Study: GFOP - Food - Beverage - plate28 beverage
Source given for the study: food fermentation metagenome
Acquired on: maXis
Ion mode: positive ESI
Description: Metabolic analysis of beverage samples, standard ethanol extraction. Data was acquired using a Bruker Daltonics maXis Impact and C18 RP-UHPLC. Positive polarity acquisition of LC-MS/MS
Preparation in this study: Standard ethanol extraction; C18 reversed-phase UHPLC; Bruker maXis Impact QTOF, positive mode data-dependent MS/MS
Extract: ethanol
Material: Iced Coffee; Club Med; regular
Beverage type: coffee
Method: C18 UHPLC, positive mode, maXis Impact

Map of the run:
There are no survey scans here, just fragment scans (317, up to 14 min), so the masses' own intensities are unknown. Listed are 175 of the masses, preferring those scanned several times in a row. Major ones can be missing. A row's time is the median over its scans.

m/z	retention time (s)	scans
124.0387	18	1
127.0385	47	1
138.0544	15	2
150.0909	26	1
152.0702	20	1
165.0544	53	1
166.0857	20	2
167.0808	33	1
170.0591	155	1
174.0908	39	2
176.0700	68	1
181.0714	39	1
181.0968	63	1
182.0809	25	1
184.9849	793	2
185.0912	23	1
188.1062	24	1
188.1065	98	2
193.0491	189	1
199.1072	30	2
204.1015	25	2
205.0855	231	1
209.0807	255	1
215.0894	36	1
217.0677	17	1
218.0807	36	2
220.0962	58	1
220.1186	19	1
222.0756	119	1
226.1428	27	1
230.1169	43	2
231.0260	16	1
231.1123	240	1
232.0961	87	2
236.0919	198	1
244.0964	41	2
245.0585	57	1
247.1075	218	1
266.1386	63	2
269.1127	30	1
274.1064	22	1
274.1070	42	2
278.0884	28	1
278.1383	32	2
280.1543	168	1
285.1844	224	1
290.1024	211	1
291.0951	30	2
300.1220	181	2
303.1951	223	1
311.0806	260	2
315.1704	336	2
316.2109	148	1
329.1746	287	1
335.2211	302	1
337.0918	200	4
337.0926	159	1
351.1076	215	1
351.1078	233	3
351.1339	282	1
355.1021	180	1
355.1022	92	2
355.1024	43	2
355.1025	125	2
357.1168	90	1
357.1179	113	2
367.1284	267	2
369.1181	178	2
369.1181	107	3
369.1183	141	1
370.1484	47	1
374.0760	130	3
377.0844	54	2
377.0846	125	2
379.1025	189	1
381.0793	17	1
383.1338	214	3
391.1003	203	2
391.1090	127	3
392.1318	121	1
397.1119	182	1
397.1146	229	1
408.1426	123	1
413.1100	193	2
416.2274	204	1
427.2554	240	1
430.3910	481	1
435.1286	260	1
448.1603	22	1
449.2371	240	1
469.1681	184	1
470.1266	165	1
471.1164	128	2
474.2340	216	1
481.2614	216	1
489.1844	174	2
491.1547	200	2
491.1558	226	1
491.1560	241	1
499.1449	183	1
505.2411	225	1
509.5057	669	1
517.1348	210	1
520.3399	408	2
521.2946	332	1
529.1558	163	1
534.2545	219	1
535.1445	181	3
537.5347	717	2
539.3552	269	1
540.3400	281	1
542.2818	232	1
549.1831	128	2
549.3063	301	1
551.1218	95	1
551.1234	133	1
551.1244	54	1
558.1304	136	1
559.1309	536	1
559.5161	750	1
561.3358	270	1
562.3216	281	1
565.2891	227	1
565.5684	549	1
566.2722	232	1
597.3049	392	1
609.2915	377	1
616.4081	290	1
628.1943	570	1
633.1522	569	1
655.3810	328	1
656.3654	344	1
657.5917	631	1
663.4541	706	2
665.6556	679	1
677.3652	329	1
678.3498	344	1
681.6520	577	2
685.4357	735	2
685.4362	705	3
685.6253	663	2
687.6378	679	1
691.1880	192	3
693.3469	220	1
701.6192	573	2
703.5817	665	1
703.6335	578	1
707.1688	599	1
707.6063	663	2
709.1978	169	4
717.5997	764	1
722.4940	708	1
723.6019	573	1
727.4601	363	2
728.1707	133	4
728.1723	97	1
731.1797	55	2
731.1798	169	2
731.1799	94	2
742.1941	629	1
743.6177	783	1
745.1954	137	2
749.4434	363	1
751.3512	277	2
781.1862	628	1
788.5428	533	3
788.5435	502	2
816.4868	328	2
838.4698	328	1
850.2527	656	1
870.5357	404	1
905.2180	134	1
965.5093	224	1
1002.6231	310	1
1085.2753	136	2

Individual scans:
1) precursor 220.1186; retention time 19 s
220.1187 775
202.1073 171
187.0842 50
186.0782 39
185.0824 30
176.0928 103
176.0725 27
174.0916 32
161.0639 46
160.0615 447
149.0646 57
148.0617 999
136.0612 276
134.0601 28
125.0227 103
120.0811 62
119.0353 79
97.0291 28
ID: [M+H]+ of C10H13N5O; best candidate, uncertain: Zeatin, CC(=CCNc1nc[nH]c2ncnc1-2)CO. Class: Imidazopyrimidines.
Candidates for C10H13N5O [M+H]+, with the chance of each:
Zeatin, CC(=CCNc1nc[nH]c2ncnc1-2)CO, p=52%
CC1(C)OC1CNc1ncnc2nc[nH]c12 (in silico), p=7%
3-ethyl-1-(7H-purin-6-yl)azetidin-3-ol, CCC1(O)CN(c2ncnc3nc[nH]c23)C1, p=4%
none of these, p=37%
Fragment ions:
119.0353 C5H3N4+
120.0811 C8H10N+
136.0612 C5H6N5+
148.0617 C6H6N5+
160.0615 C7H6N5+
176.0928 C8H10N5+
202.1073 C10H12N5+

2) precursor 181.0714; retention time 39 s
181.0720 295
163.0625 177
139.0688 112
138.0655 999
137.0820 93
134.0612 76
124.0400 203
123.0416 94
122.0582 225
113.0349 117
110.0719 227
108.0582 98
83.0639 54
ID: C7H8N4O2, [M+H]+: Theobromine or an isomer (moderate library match). Cn1cnc2c1c(=O)[nH]c(=O)n2C. Class: Organoheterocyclic compounds > Imidazopyrimidines.
Fragment ions:
110.0719 C5H8N3+
113.0349 C4H5N2O2+
122.0582 C5H6N4+•
137.0820 C6H9N4+
138.0655 C6H8N3O+
181.0720 C7H9N4O2+ precursor

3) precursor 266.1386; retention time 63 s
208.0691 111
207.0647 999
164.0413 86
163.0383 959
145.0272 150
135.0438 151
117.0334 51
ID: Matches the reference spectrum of Caffeoylcholine. Formula C14H20NO4, ion [M]+, structure C(=Cc1ccc(O)c(O)c1)C(=O)OCC[N+](C)(C)C.
Fragment ions:
117.0334 C8H5O+
135.0438 C8H7O2+ (piece *C=Cc1ccc(O)c(O)c1)
145.0272 C9H5O2+
163.0383 C9H7O3+ caffeoyl acylium
207.0647 C11H11O4+ (piece *CCOC(=O)C=Cc1ccc(O)c(O)c1)

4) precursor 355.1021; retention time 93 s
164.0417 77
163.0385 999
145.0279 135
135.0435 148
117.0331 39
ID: C16H18O9, seen as [M+H]+. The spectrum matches Chlorogenic Acid, O=C(C=Cc1ccc(O)c(O)c1)OC1CC(O)(C(=O)O)CC(O)C1O (MSI level 2). The spectrum does not separate it from Cryptochlorogenic acid (O=C(C=Cc1ccc(O)c(O)c1)OC1C(O)CC(O)(C(=O)O)CC1O). Compound class: Organic oxygen compounds > Organooxygen compounds.
Fragment ions:
117.0331 C8H5O+
135.0435 C8H7O2+
145.0279 C9H5O2+
163.0385 C9H7O3+

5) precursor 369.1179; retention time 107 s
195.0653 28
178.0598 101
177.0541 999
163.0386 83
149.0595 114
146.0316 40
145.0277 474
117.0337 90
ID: 3-O-Feruloylquinic acid, COc1cc(C=CC(=O)OC2CC(O)(C(=O)O)CC(O)C2O)ccc1O or a close isomer (C17H20O9, [M+H]+). Class: Organooxygen compounds.
Candidates for C17H20O9 [M+H]+, with the chance of each:
3-O-Feruloylquinic acid, COc1cc(C=CC(=O)OC2CC(O)(C(=O)O)CC(O)C2O)ccc1O, p=42%
COc1ccc(C=CC(=O)OC2CC(O)(C(=O)O)CC(O)C2O)cc1O, p=8%
4-Feruloylquinic acid, COc1cc(C=CC(=O)OC2C(O)CC(O)(C(=O)O)CC2O)ccc1O, p=4%
none of these, p=46%
Fragment ions:
117.0337 C8H5O+
145.0277 C9H5O2+
149.0595 C9H9O2+
163.0386 C9H7O3+
177.0541 C10H9O3+

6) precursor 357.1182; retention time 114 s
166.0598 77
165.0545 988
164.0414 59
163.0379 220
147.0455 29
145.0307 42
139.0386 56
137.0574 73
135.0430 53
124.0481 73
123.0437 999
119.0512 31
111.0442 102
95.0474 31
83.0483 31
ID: Tentatively O=C(CCc1ccc(O)c(O)c1)OC1CC(O)(C(=O)O)CC(O)C1O or a related isomer (C16H20O9, [M+H]+). Class: Organooxygen compounds.
Candidates for C16H20O9 [M+H]+, with the chance of each:
O=C(CCc1ccc(O)c(O)c1)OC1CC(O)(C(=O)O)CC(O)C1O, p=36%
O=C(CCc1ccc(O)c(O)c1)OC1C(O)CC(O)(C(=O)O)CC1O (in silico), p=3%
none of these, p=61%
Fragment ions:
111.0442 C6H7O2+
123.0437 C7H7O2+
135.0430 C8H7O2+
139.0386 C7H7O3+
163.0379 C9H7O3+
165.0545 C9H9O3+

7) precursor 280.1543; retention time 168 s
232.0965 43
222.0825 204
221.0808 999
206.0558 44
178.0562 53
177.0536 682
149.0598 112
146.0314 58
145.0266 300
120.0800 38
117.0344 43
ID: Likely Feruloylcholine, COc1cc(C=CC(=O)OCC[N+](C)(C)C)ccc1O (C15H22NO4, [M]+). Class: Cinnamic acids and derivatives.
Candidates for C15H22NO4 [M]+, with the chance of each:
Feruloylcholine, COc1cc(C=CC(=O)OCC[N+](C)(C)C)ccc1O, p=77%
COc1ccc(C=CC(=O)OCC[N+](C)(C)C)cc1O, p=5%
none of these, p=18%
Fragment ions:
149.0598 C9H9O2+ (piece *C=Cc1ccc(O)c(OC)c1)
177.0536 C10H9O3+ feruloyl acylium
221.0808 C12H13O4+ (piece *CCOC(=O)C=Cc1ccc(O)c(OC)c1)
232.0965 C13H14NO3+

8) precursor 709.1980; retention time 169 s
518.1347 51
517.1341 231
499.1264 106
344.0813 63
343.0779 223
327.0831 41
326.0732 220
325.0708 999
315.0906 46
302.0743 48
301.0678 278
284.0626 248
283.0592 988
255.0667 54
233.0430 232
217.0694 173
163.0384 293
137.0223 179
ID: C32H37O18+; most likely C32H36O18 as [M+H]+. No structure assigned.
Fragment ions:
137.0223 C7H5O3+
163.0384 C9H7O3+
217.0694 C9H13O6+
233.0430 C12H9O5+
283.0592 C16H11O5+
315.0906 C10H19O11+
325.0708 C18H13O6+
499.1264 C18H27O16+
517.1341 C25H25O12+

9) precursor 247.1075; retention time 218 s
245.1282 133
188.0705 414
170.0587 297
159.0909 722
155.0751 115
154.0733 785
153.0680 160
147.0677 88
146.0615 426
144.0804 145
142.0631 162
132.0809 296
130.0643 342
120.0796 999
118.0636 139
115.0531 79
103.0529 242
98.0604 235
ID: [M+H]+ of C13H14N2O3: N-Acetyltryptophan, CC(=O)NC(Cc1c[nH]c2ccccc12)C(=O)O. Class: Carboxylic acids and derivatives.
Candidates for C13H14N2O3 [M+H]+, with the chance of each:
N-Acetyltryptophan, CC(=O)NC(Cc1c[nH]c2ccccc12)C(=O)O, p=95%
none of these, p=5%
Fragment ions:
98.0604 C5H8NO+
103.0529 C8H7+
115.0531 C9H7+
120.0796 C8H10N+
130.0643 C9H8N+ indolylmethyl (quinolinium)
132.0809 C9H10N+ (piece *Cc1c[nH]c2ccccc12)
144.0804 C10H10N+
154.0733 C7H10N2O2+•
159.0909 C10H11N2+ tryptophan immonium
170.0587 C11H8NO+
188.0705 C11H10NO2+ (piece *C(Cc1c[nH]c2ccccc12)C(=O)O)

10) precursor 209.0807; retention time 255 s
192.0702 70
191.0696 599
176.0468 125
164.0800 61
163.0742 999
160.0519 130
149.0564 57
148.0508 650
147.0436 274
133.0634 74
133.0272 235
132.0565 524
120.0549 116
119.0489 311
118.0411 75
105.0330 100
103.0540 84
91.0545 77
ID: C11H12O4, seen as [M+H]+. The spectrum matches 3,4-Dimethoxycinnamic acid, COc1ccc(C=CC(=O)O)cc1OC (MSI level 2). (Phenylpropanoids and polyketides > Cinnamic acids and derivatives).
Fragment ions:
91.0545 C7H7+ benzyl/tropylium
103.0540 C8H7+
105.0330 C7H5O+
119.0489 C8H7O+
132.0565 C9H8O+•
133.0272 C8H5O2+
147.0436 C9H7O2+ coumaroyl acylium
148.0508 C9H8O2+•
160.0519 C10H8O2+•
163.0742 C10H11O2+
176.0468 C10H8O3+•
191.0696 C11H11O3+

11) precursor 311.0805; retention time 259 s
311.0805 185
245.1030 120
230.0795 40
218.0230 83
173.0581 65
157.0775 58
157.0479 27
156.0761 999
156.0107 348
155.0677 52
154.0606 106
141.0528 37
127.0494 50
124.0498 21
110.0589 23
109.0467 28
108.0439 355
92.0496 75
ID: Likely Sulfadimethoxine, COc1cc(NS(=O)(=O)c2ccc(N)cc2)nc(OC)n1 (C12H14N4O4S, [M+H]+). Class: Benzene and substituted derivatives.
Candidates for C12H14N4O4S [M+H]+, with the chance of each:
Sulfadimethoxine, COc1cc(NS(=O)(=O)c2ccc(N)cc2)nc(OC)n1, p=79%
sulphamoprine, COc1cc(OC)nc(NS(=O)(=O)c2ccc(N)cc2)n1, p=9%
Sulfadoxine, COc1ncnc(NS(=O)(=O)c2ccc(N)cc2)c1OC, p=5%
none of these, p=7%
Fragment ions:
92.0496 C6H6N+ (piece *c1ccc(N)cc1)
108.0439 C6H6NO+
127.0494 C5H7N2O2+
154.0606 C6H8N3O2+ (piece *Nc1cc(OC)nc(OC)n1)
156.0107 C6H6NO2S+ (piece *S(=O)(=O)c1ccc(N)cc1)
156.0761 C6H10N3O2+ (piece *Nc1cc(OC)nc(OC)n1)
218.0230 C6H8N3O4S+ (piece *S(=O)(=O)Nc1cc(OC)nc(OC)n1)
245.1030 C12H13N4O2+
311.0805 C12H15N4O4S+ precursor

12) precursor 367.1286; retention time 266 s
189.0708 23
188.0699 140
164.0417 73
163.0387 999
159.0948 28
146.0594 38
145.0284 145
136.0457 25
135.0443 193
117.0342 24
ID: Level 2: N-Caffeoyltryptophan | C20H18N2O5 | [M+H]+ | O=C(C=Cc1ccc(O)c(O)c1)NC(Cc1c[nH]c2ccccc12)C(=O)O. Belongs to Organic acids and derivatives > Carboxylic acids and derivatives.
Fragment ions:
117.0342 C8H5O+
135.0443 C8H7O2+ (piece *C=Cc1ccc(O)c(O)c1)
145.0284 C9H5O2+
146.0594 C9H8NO+
163.0387 C9H7O3+ caffeoyl acylium
188.0699 C11H10NO2+ (piece *C(Cc1c[nH]c2ccccc12)C(=O)O)

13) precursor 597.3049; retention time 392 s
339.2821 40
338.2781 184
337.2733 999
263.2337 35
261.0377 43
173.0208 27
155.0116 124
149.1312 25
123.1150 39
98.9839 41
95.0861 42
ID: A weak lead: LPI 18:2, C27H49O12P, [M+H]+.
Fragment ions:
95.0861 C7H11+
98.9839 H4O4P+
337.2733 C21H37O3+

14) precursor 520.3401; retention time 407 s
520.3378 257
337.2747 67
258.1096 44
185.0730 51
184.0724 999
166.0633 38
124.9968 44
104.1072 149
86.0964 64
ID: Level 3: LPC 18:2 | C26H50NO7P | [M+H]+.
Fragment ions:
86.0964 C5H12N+
104.1072 C5H14NO+
184.0724 C5H15NO4P+
258.1096 C8H21NO6P+
337.2747 C21H37O3+
520.3378 C26H51NO7P+ precursor

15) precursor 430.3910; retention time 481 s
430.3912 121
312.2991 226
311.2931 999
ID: Tentatively bis(2-hydroxyethyl)-methyl-(2-octadecanoyloxyethyl)azanium, CCCCCCCCCCCCCCCCCC(=O)OCC[N+](C)(CCO)CCO or a related isomer (C25H52NO4, [M]+).
Fragment ions:
311.2931 C20H39O2+
430.3912 C25H52NO4+ precursor

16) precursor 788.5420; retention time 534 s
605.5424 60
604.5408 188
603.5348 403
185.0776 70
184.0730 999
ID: Level 3: PS 36:2 | C42H78NO10P | [M+H]+.
Fragment ions:
603.5348 C39H71O4+

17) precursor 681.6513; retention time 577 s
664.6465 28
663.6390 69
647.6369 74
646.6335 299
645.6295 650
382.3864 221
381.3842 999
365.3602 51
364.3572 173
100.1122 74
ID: Tentatively CCCCCCC(O)CCCCCCCCCCC(=O)NCCCCCCNC(=O)CCCCCCCCCCC(O)CCCCCC or a related isomer (C42H84N2O4, [M+H]+). Class: Fatty Acyls.
Fragment ions:
100.1122 C6H14N+
364.3572 C24H46NO+
381.3842 C24H49N2O+
645.6295 C42H81N2O2+
663.6390 C42H83N2O3+

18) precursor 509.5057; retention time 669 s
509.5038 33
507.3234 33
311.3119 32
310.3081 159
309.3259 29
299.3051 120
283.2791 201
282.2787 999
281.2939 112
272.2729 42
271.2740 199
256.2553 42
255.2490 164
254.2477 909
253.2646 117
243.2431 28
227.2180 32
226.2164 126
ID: Tentatively N-[2-(tetradecanoylamino)ethyl]hexadecanamide, CCCCCCCCCCCCCCCC(=O)NCCNC(=O)CCCCCCCCCCCCC or a related isomer (C32H64N2O2, [M+H]+). Class: Fatty Acyls.
Fragment ions:
226.2164 C14H28NO+
253.2646 C16H33N2+
254.2477 C16H32NO+
271.2740 C16H35N2O+
281.2939 C18H37N2+
282.2787 C18H36NO+
299.3051 C18H39N2O+
310.3081 C20H40NO+
509.5038 C32H65N2O2+ precursor

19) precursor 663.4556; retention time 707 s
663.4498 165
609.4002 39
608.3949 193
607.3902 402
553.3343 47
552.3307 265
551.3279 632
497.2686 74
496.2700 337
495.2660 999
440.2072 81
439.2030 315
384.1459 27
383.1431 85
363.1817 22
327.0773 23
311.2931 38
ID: C42H63O4P, seen as [M+H]+. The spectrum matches Tris(2,4-di-tert-butylphenyl)phosphate, CC(C)(C)c1ccc(OP(=O)(Oc2ccc(C(C)(C)C)cc2C(C)(C)C)Oc2ccc(C(C)(C)C)cc2C(C)(C)C)c(C(C)(C)C)c1 (MSI level 2). Compound class: Organic acids and derivatives > Organic phosphoric acids and derivatives.
Fragment ions:
327.0773 C18H16O4P+
439.2030 C26H32O4P+
495.2660 C30H40O4P+
551.3279 C34H48O4P+
607.3902 C38H56O4P+
663.4498 C42H64O4P+ precursor

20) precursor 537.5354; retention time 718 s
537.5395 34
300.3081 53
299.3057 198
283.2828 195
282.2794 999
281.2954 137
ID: Tentatively N-[2-(hexadecanoylamino)ethyl]hexadecanamide, CCCCCCCCCCCCCCCC(=O)NCCNC(=O)CCCCCCCCCCCCCCC or a related isomer (C34H68N2O2, [M+H]+). Class: Fatty Acyls.
Fragment ions:
281.2954 C18H37N2+
282.2794 C18H36NO+
299.3057 C18H39N2O+
537.5395 C34H69N2O2+ precursor

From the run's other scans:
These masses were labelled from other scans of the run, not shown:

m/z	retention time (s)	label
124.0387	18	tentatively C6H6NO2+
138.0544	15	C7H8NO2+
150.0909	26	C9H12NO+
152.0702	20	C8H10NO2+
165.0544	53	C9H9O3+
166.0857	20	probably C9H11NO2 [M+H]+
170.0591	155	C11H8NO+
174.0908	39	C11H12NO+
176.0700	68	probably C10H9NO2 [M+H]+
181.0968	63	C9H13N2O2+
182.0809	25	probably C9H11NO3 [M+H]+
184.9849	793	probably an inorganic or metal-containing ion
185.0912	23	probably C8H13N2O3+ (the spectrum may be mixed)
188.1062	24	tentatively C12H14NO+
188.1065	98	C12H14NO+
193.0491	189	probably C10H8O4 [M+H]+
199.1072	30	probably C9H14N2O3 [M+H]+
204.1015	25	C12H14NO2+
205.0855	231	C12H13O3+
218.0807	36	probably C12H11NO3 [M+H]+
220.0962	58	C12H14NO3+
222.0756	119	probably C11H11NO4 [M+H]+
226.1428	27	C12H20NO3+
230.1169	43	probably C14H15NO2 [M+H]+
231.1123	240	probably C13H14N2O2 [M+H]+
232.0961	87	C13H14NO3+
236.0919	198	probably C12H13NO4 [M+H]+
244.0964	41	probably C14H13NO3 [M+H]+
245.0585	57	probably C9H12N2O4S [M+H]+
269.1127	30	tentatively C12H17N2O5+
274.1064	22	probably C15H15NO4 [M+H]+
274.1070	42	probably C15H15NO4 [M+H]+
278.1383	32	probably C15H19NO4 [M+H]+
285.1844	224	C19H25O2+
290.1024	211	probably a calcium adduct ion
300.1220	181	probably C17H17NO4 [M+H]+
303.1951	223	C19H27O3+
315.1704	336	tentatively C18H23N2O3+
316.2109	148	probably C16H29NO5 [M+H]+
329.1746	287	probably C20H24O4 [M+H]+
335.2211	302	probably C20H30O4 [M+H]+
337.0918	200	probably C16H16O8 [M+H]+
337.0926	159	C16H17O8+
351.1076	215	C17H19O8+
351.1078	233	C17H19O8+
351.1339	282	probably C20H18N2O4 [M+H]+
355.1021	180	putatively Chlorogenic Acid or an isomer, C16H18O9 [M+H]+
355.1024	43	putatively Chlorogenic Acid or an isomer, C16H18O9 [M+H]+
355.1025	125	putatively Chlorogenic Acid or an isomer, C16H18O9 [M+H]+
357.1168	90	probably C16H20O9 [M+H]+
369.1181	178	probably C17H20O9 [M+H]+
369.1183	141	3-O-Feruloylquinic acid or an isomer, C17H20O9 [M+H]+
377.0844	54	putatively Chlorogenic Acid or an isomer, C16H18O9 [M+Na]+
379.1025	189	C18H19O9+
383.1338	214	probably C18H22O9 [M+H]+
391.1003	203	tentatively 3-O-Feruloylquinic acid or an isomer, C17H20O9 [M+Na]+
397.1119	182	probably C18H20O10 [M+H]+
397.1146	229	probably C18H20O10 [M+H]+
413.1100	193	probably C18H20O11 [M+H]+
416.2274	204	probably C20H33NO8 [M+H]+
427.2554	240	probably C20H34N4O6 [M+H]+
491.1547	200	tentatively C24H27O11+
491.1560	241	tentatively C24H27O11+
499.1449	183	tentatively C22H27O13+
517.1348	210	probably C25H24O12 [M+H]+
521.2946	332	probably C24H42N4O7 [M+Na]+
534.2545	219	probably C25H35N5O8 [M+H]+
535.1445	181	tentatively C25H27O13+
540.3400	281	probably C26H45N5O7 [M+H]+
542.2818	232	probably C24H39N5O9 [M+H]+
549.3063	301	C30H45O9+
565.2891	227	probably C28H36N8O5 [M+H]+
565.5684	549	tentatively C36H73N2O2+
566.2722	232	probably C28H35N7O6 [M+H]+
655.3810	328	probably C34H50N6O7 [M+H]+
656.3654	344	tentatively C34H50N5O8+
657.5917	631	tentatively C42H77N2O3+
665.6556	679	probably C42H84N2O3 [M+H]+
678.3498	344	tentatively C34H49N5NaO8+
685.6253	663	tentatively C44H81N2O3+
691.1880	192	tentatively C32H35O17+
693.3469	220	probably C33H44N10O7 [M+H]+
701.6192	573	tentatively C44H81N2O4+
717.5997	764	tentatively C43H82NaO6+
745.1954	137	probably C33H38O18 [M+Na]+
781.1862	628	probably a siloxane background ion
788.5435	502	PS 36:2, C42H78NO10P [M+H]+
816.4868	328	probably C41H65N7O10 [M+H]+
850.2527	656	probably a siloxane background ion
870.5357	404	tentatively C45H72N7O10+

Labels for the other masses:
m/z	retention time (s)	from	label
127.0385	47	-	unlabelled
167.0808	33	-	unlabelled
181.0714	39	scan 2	tentatively Theobromine or an isomer, C7H8N4O2 [M+H]+
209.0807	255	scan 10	putatively 3,4-Dimethoxycinnamic acid, C11H12O4 [M+H]+
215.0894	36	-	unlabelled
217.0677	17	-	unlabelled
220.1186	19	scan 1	tentatively Zeatin, C10H13N5O [M+H]+
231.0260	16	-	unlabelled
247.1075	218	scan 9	N-Acetyltryptophan, C13H14N2O3 [M+H]+
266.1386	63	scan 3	putatively Caffeoylcholine, C14H20NO4 [M]+
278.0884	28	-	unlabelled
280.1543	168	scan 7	likely Feruloylcholine, C15H22NO4 [M]+
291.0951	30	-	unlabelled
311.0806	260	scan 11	likely Sulfadimethoxine, C12H14N4O4S [M+H]+, often an added standard
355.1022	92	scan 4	putatively Chlorogenic Acid or an isomer, C16H18O9 [M+H]+
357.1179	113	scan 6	tentatively O=C(CCc1ccc(O)c(O)c1)OC1CC(O)(C(=O)O)CC(O)C1O or an isomer, C16H20O9 [M+H]+
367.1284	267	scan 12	putatively N-Caffeoyltryptophan, C20H18N2O5 [M+H]+
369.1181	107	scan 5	3-O-Feruloylquinic acid or an isomer, C17H20O9 [M+H]+
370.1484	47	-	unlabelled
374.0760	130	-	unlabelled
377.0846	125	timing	probably [M+Na]+ of the molecule that gives 355.1025 (putatively Chlorogenic Acid or an isomer)
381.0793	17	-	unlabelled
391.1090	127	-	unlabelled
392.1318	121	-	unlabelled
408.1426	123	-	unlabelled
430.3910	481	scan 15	tentatively bis(2-hydroxyethyl)-methyl-(2-octadecanoyloxyethyl)azanium or an isomer, C25H52NO4 [M]+, usually a lab contaminant
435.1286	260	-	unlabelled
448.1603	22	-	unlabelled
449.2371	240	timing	probably [M+Na]+ of the molecule that gives 427.2554 (C20H34N4O6)
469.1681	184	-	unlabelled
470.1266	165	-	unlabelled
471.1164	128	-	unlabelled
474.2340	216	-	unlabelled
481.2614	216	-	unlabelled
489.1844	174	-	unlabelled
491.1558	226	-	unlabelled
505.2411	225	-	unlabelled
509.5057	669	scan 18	tentatively N-[2-(tetradecanoylamino)ethyl]hexadecanamide or an isomer, C32H64N2O2 [M+H]+, usually a lab contaminant
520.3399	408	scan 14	LPC 18:2, C26H50NO7P [M+H]+
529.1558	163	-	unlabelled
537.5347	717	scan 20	tentatively N-[2-(hexadecanoylamino)ethyl]hexadecanamide or an isomer, C34H68N2O2 [M+H]+, usually a lab contaminant
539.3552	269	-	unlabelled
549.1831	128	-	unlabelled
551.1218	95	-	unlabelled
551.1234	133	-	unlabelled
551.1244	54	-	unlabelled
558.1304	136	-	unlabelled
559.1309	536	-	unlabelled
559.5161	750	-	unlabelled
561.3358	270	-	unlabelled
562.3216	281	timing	probably [M+Na]+ of the molecule that gives 540.3400 (C26H45N5O7)
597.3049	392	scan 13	tentatively LPI 18:2, C27H49O12P [M+H]+
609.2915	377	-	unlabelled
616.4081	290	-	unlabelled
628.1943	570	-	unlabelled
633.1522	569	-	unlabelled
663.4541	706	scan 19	putatively Tris(2,4-di-tert-butylphenyl)phosphate, C42H63O4P [M+H]+, usually a lab contaminant
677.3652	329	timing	probably [M+Na]+ of the molecule that gives 655.3810 (C34H50N6O7)
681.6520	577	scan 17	tentatively CCCCCCC(O)CCCCCCCCCCC(=O)NCCCCCCNC(=O)CCCCCCCCCCC(O)CCCCCC or an isomer, C42H84N2O4 [M+H]+, usually a lab contaminant
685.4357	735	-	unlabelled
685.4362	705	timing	probably [M+Na]+ of the molecule that gives 663.4541 (putatively Tris(2,4-di-tert-butylphenyl)phosphate), usually a lab contaminant
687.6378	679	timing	probably [M+Na]+ of the molecule that gives 665.6556 (C42H84N2O3)
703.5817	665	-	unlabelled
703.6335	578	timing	probably [M+Na]+ of the molecule that gives 681.6520 (C42H84N2O4), usually a lab contaminant
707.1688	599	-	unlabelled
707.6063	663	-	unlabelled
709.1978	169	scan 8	probably C32H36O18 [M+H]+
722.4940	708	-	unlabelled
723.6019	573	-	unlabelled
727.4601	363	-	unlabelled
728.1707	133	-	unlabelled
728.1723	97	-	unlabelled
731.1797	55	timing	probably [2M+Na]+ of the molecule that gives 377.0844 (putatively Chlorogenic Acid or an isomer)
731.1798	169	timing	probably [M+Na]+ of the molecule that gives 709.1978 (C32H36O18)
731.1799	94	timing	probably [2M+Na]+ of the molecule that gives 355.1022 (putatively Chlorogenic Acid or an isomer)
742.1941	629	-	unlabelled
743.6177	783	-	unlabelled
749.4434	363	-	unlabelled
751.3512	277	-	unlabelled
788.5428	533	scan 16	PS 36:2, C42H78NO10P [M+H]+
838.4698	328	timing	probably [M+Na]+ of the molecule that gives 816.4868 (C41H65N7O10)
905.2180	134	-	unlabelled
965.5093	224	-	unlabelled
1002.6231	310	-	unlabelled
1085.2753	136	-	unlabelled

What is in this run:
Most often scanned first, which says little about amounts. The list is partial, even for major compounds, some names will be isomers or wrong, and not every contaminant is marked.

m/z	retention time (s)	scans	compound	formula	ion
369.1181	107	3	3-O-Feruloylquinic acid or an isomer	C17H20O9	[M+H]+
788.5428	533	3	PS 36:2	C42H78NO10P	[M+H]+
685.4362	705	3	putatively Tris(2,4-di-tert-butylphenyl)phosphate, usually a lab contaminant	C42H63O4P	probably [M+Na]+
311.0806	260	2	likely Sulfadimethoxine, often an added standard	C12H14N4O4S	[M+H]+
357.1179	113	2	tentatively O=C(CCc1ccc(O)c(O)c1)OC1CC(O)(C(=O)O)CC(O)C1O or an isomer	C16H20O9	[M+H]+
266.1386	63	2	putatively Caffeoylcholine	C14H20NO4	[M]+
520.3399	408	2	LPC 18:2	C26H50NO7P	[M+H]+
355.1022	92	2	putatively Chlorogenic Acid or an isomer	C16H18O9	[M+H]+
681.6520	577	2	tentatively CCCCCCC(O)CCCCCCCCCCC(=O)NCCCCCCNC(=O)CCCCCCCCCCC(O)CCCCCC or an isomer, usually a lab contaminant	C42H84N2O4	[M+H]+
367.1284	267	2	putatively N-Caffeoyltryptophan	C20H18N2O5	[M+H]+
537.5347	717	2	tentatively N-[2-(hexadecanoylamino)ethyl]hexadecanamide or an isomer, usually a lab contaminant	C34H68N2O2	[M+H]+
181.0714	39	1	tentatively Theobromine or an isomer	C7H8N4O2	[M+H]+
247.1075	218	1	N-Acetyltryptophan	C13H14N2O3	[M+H]+
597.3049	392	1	tentatively LPI 18:2	C27H49O12P	[M+H]+
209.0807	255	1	putatively 3,4-Dimethoxycinnamic acid	C11H12O4	[M+H]+
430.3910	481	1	tentatively bis(2-hydroxyethyl)-methyl-(2-octadecanoyloxyethyl)azanium or an isomer, usually a lab contaminant	C25H52NO4	[M]+
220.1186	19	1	tentatively Zeatin	C10H13N5O	[M+H]+
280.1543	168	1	likely Feruloylcholine	C15H22NO4	[M]+
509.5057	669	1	tentatively N-[2-(tetradecanoylamino)ethyl]hexadecanamide or an isomer, usually a lab contaminant	C32H64N2O2	[M+H]+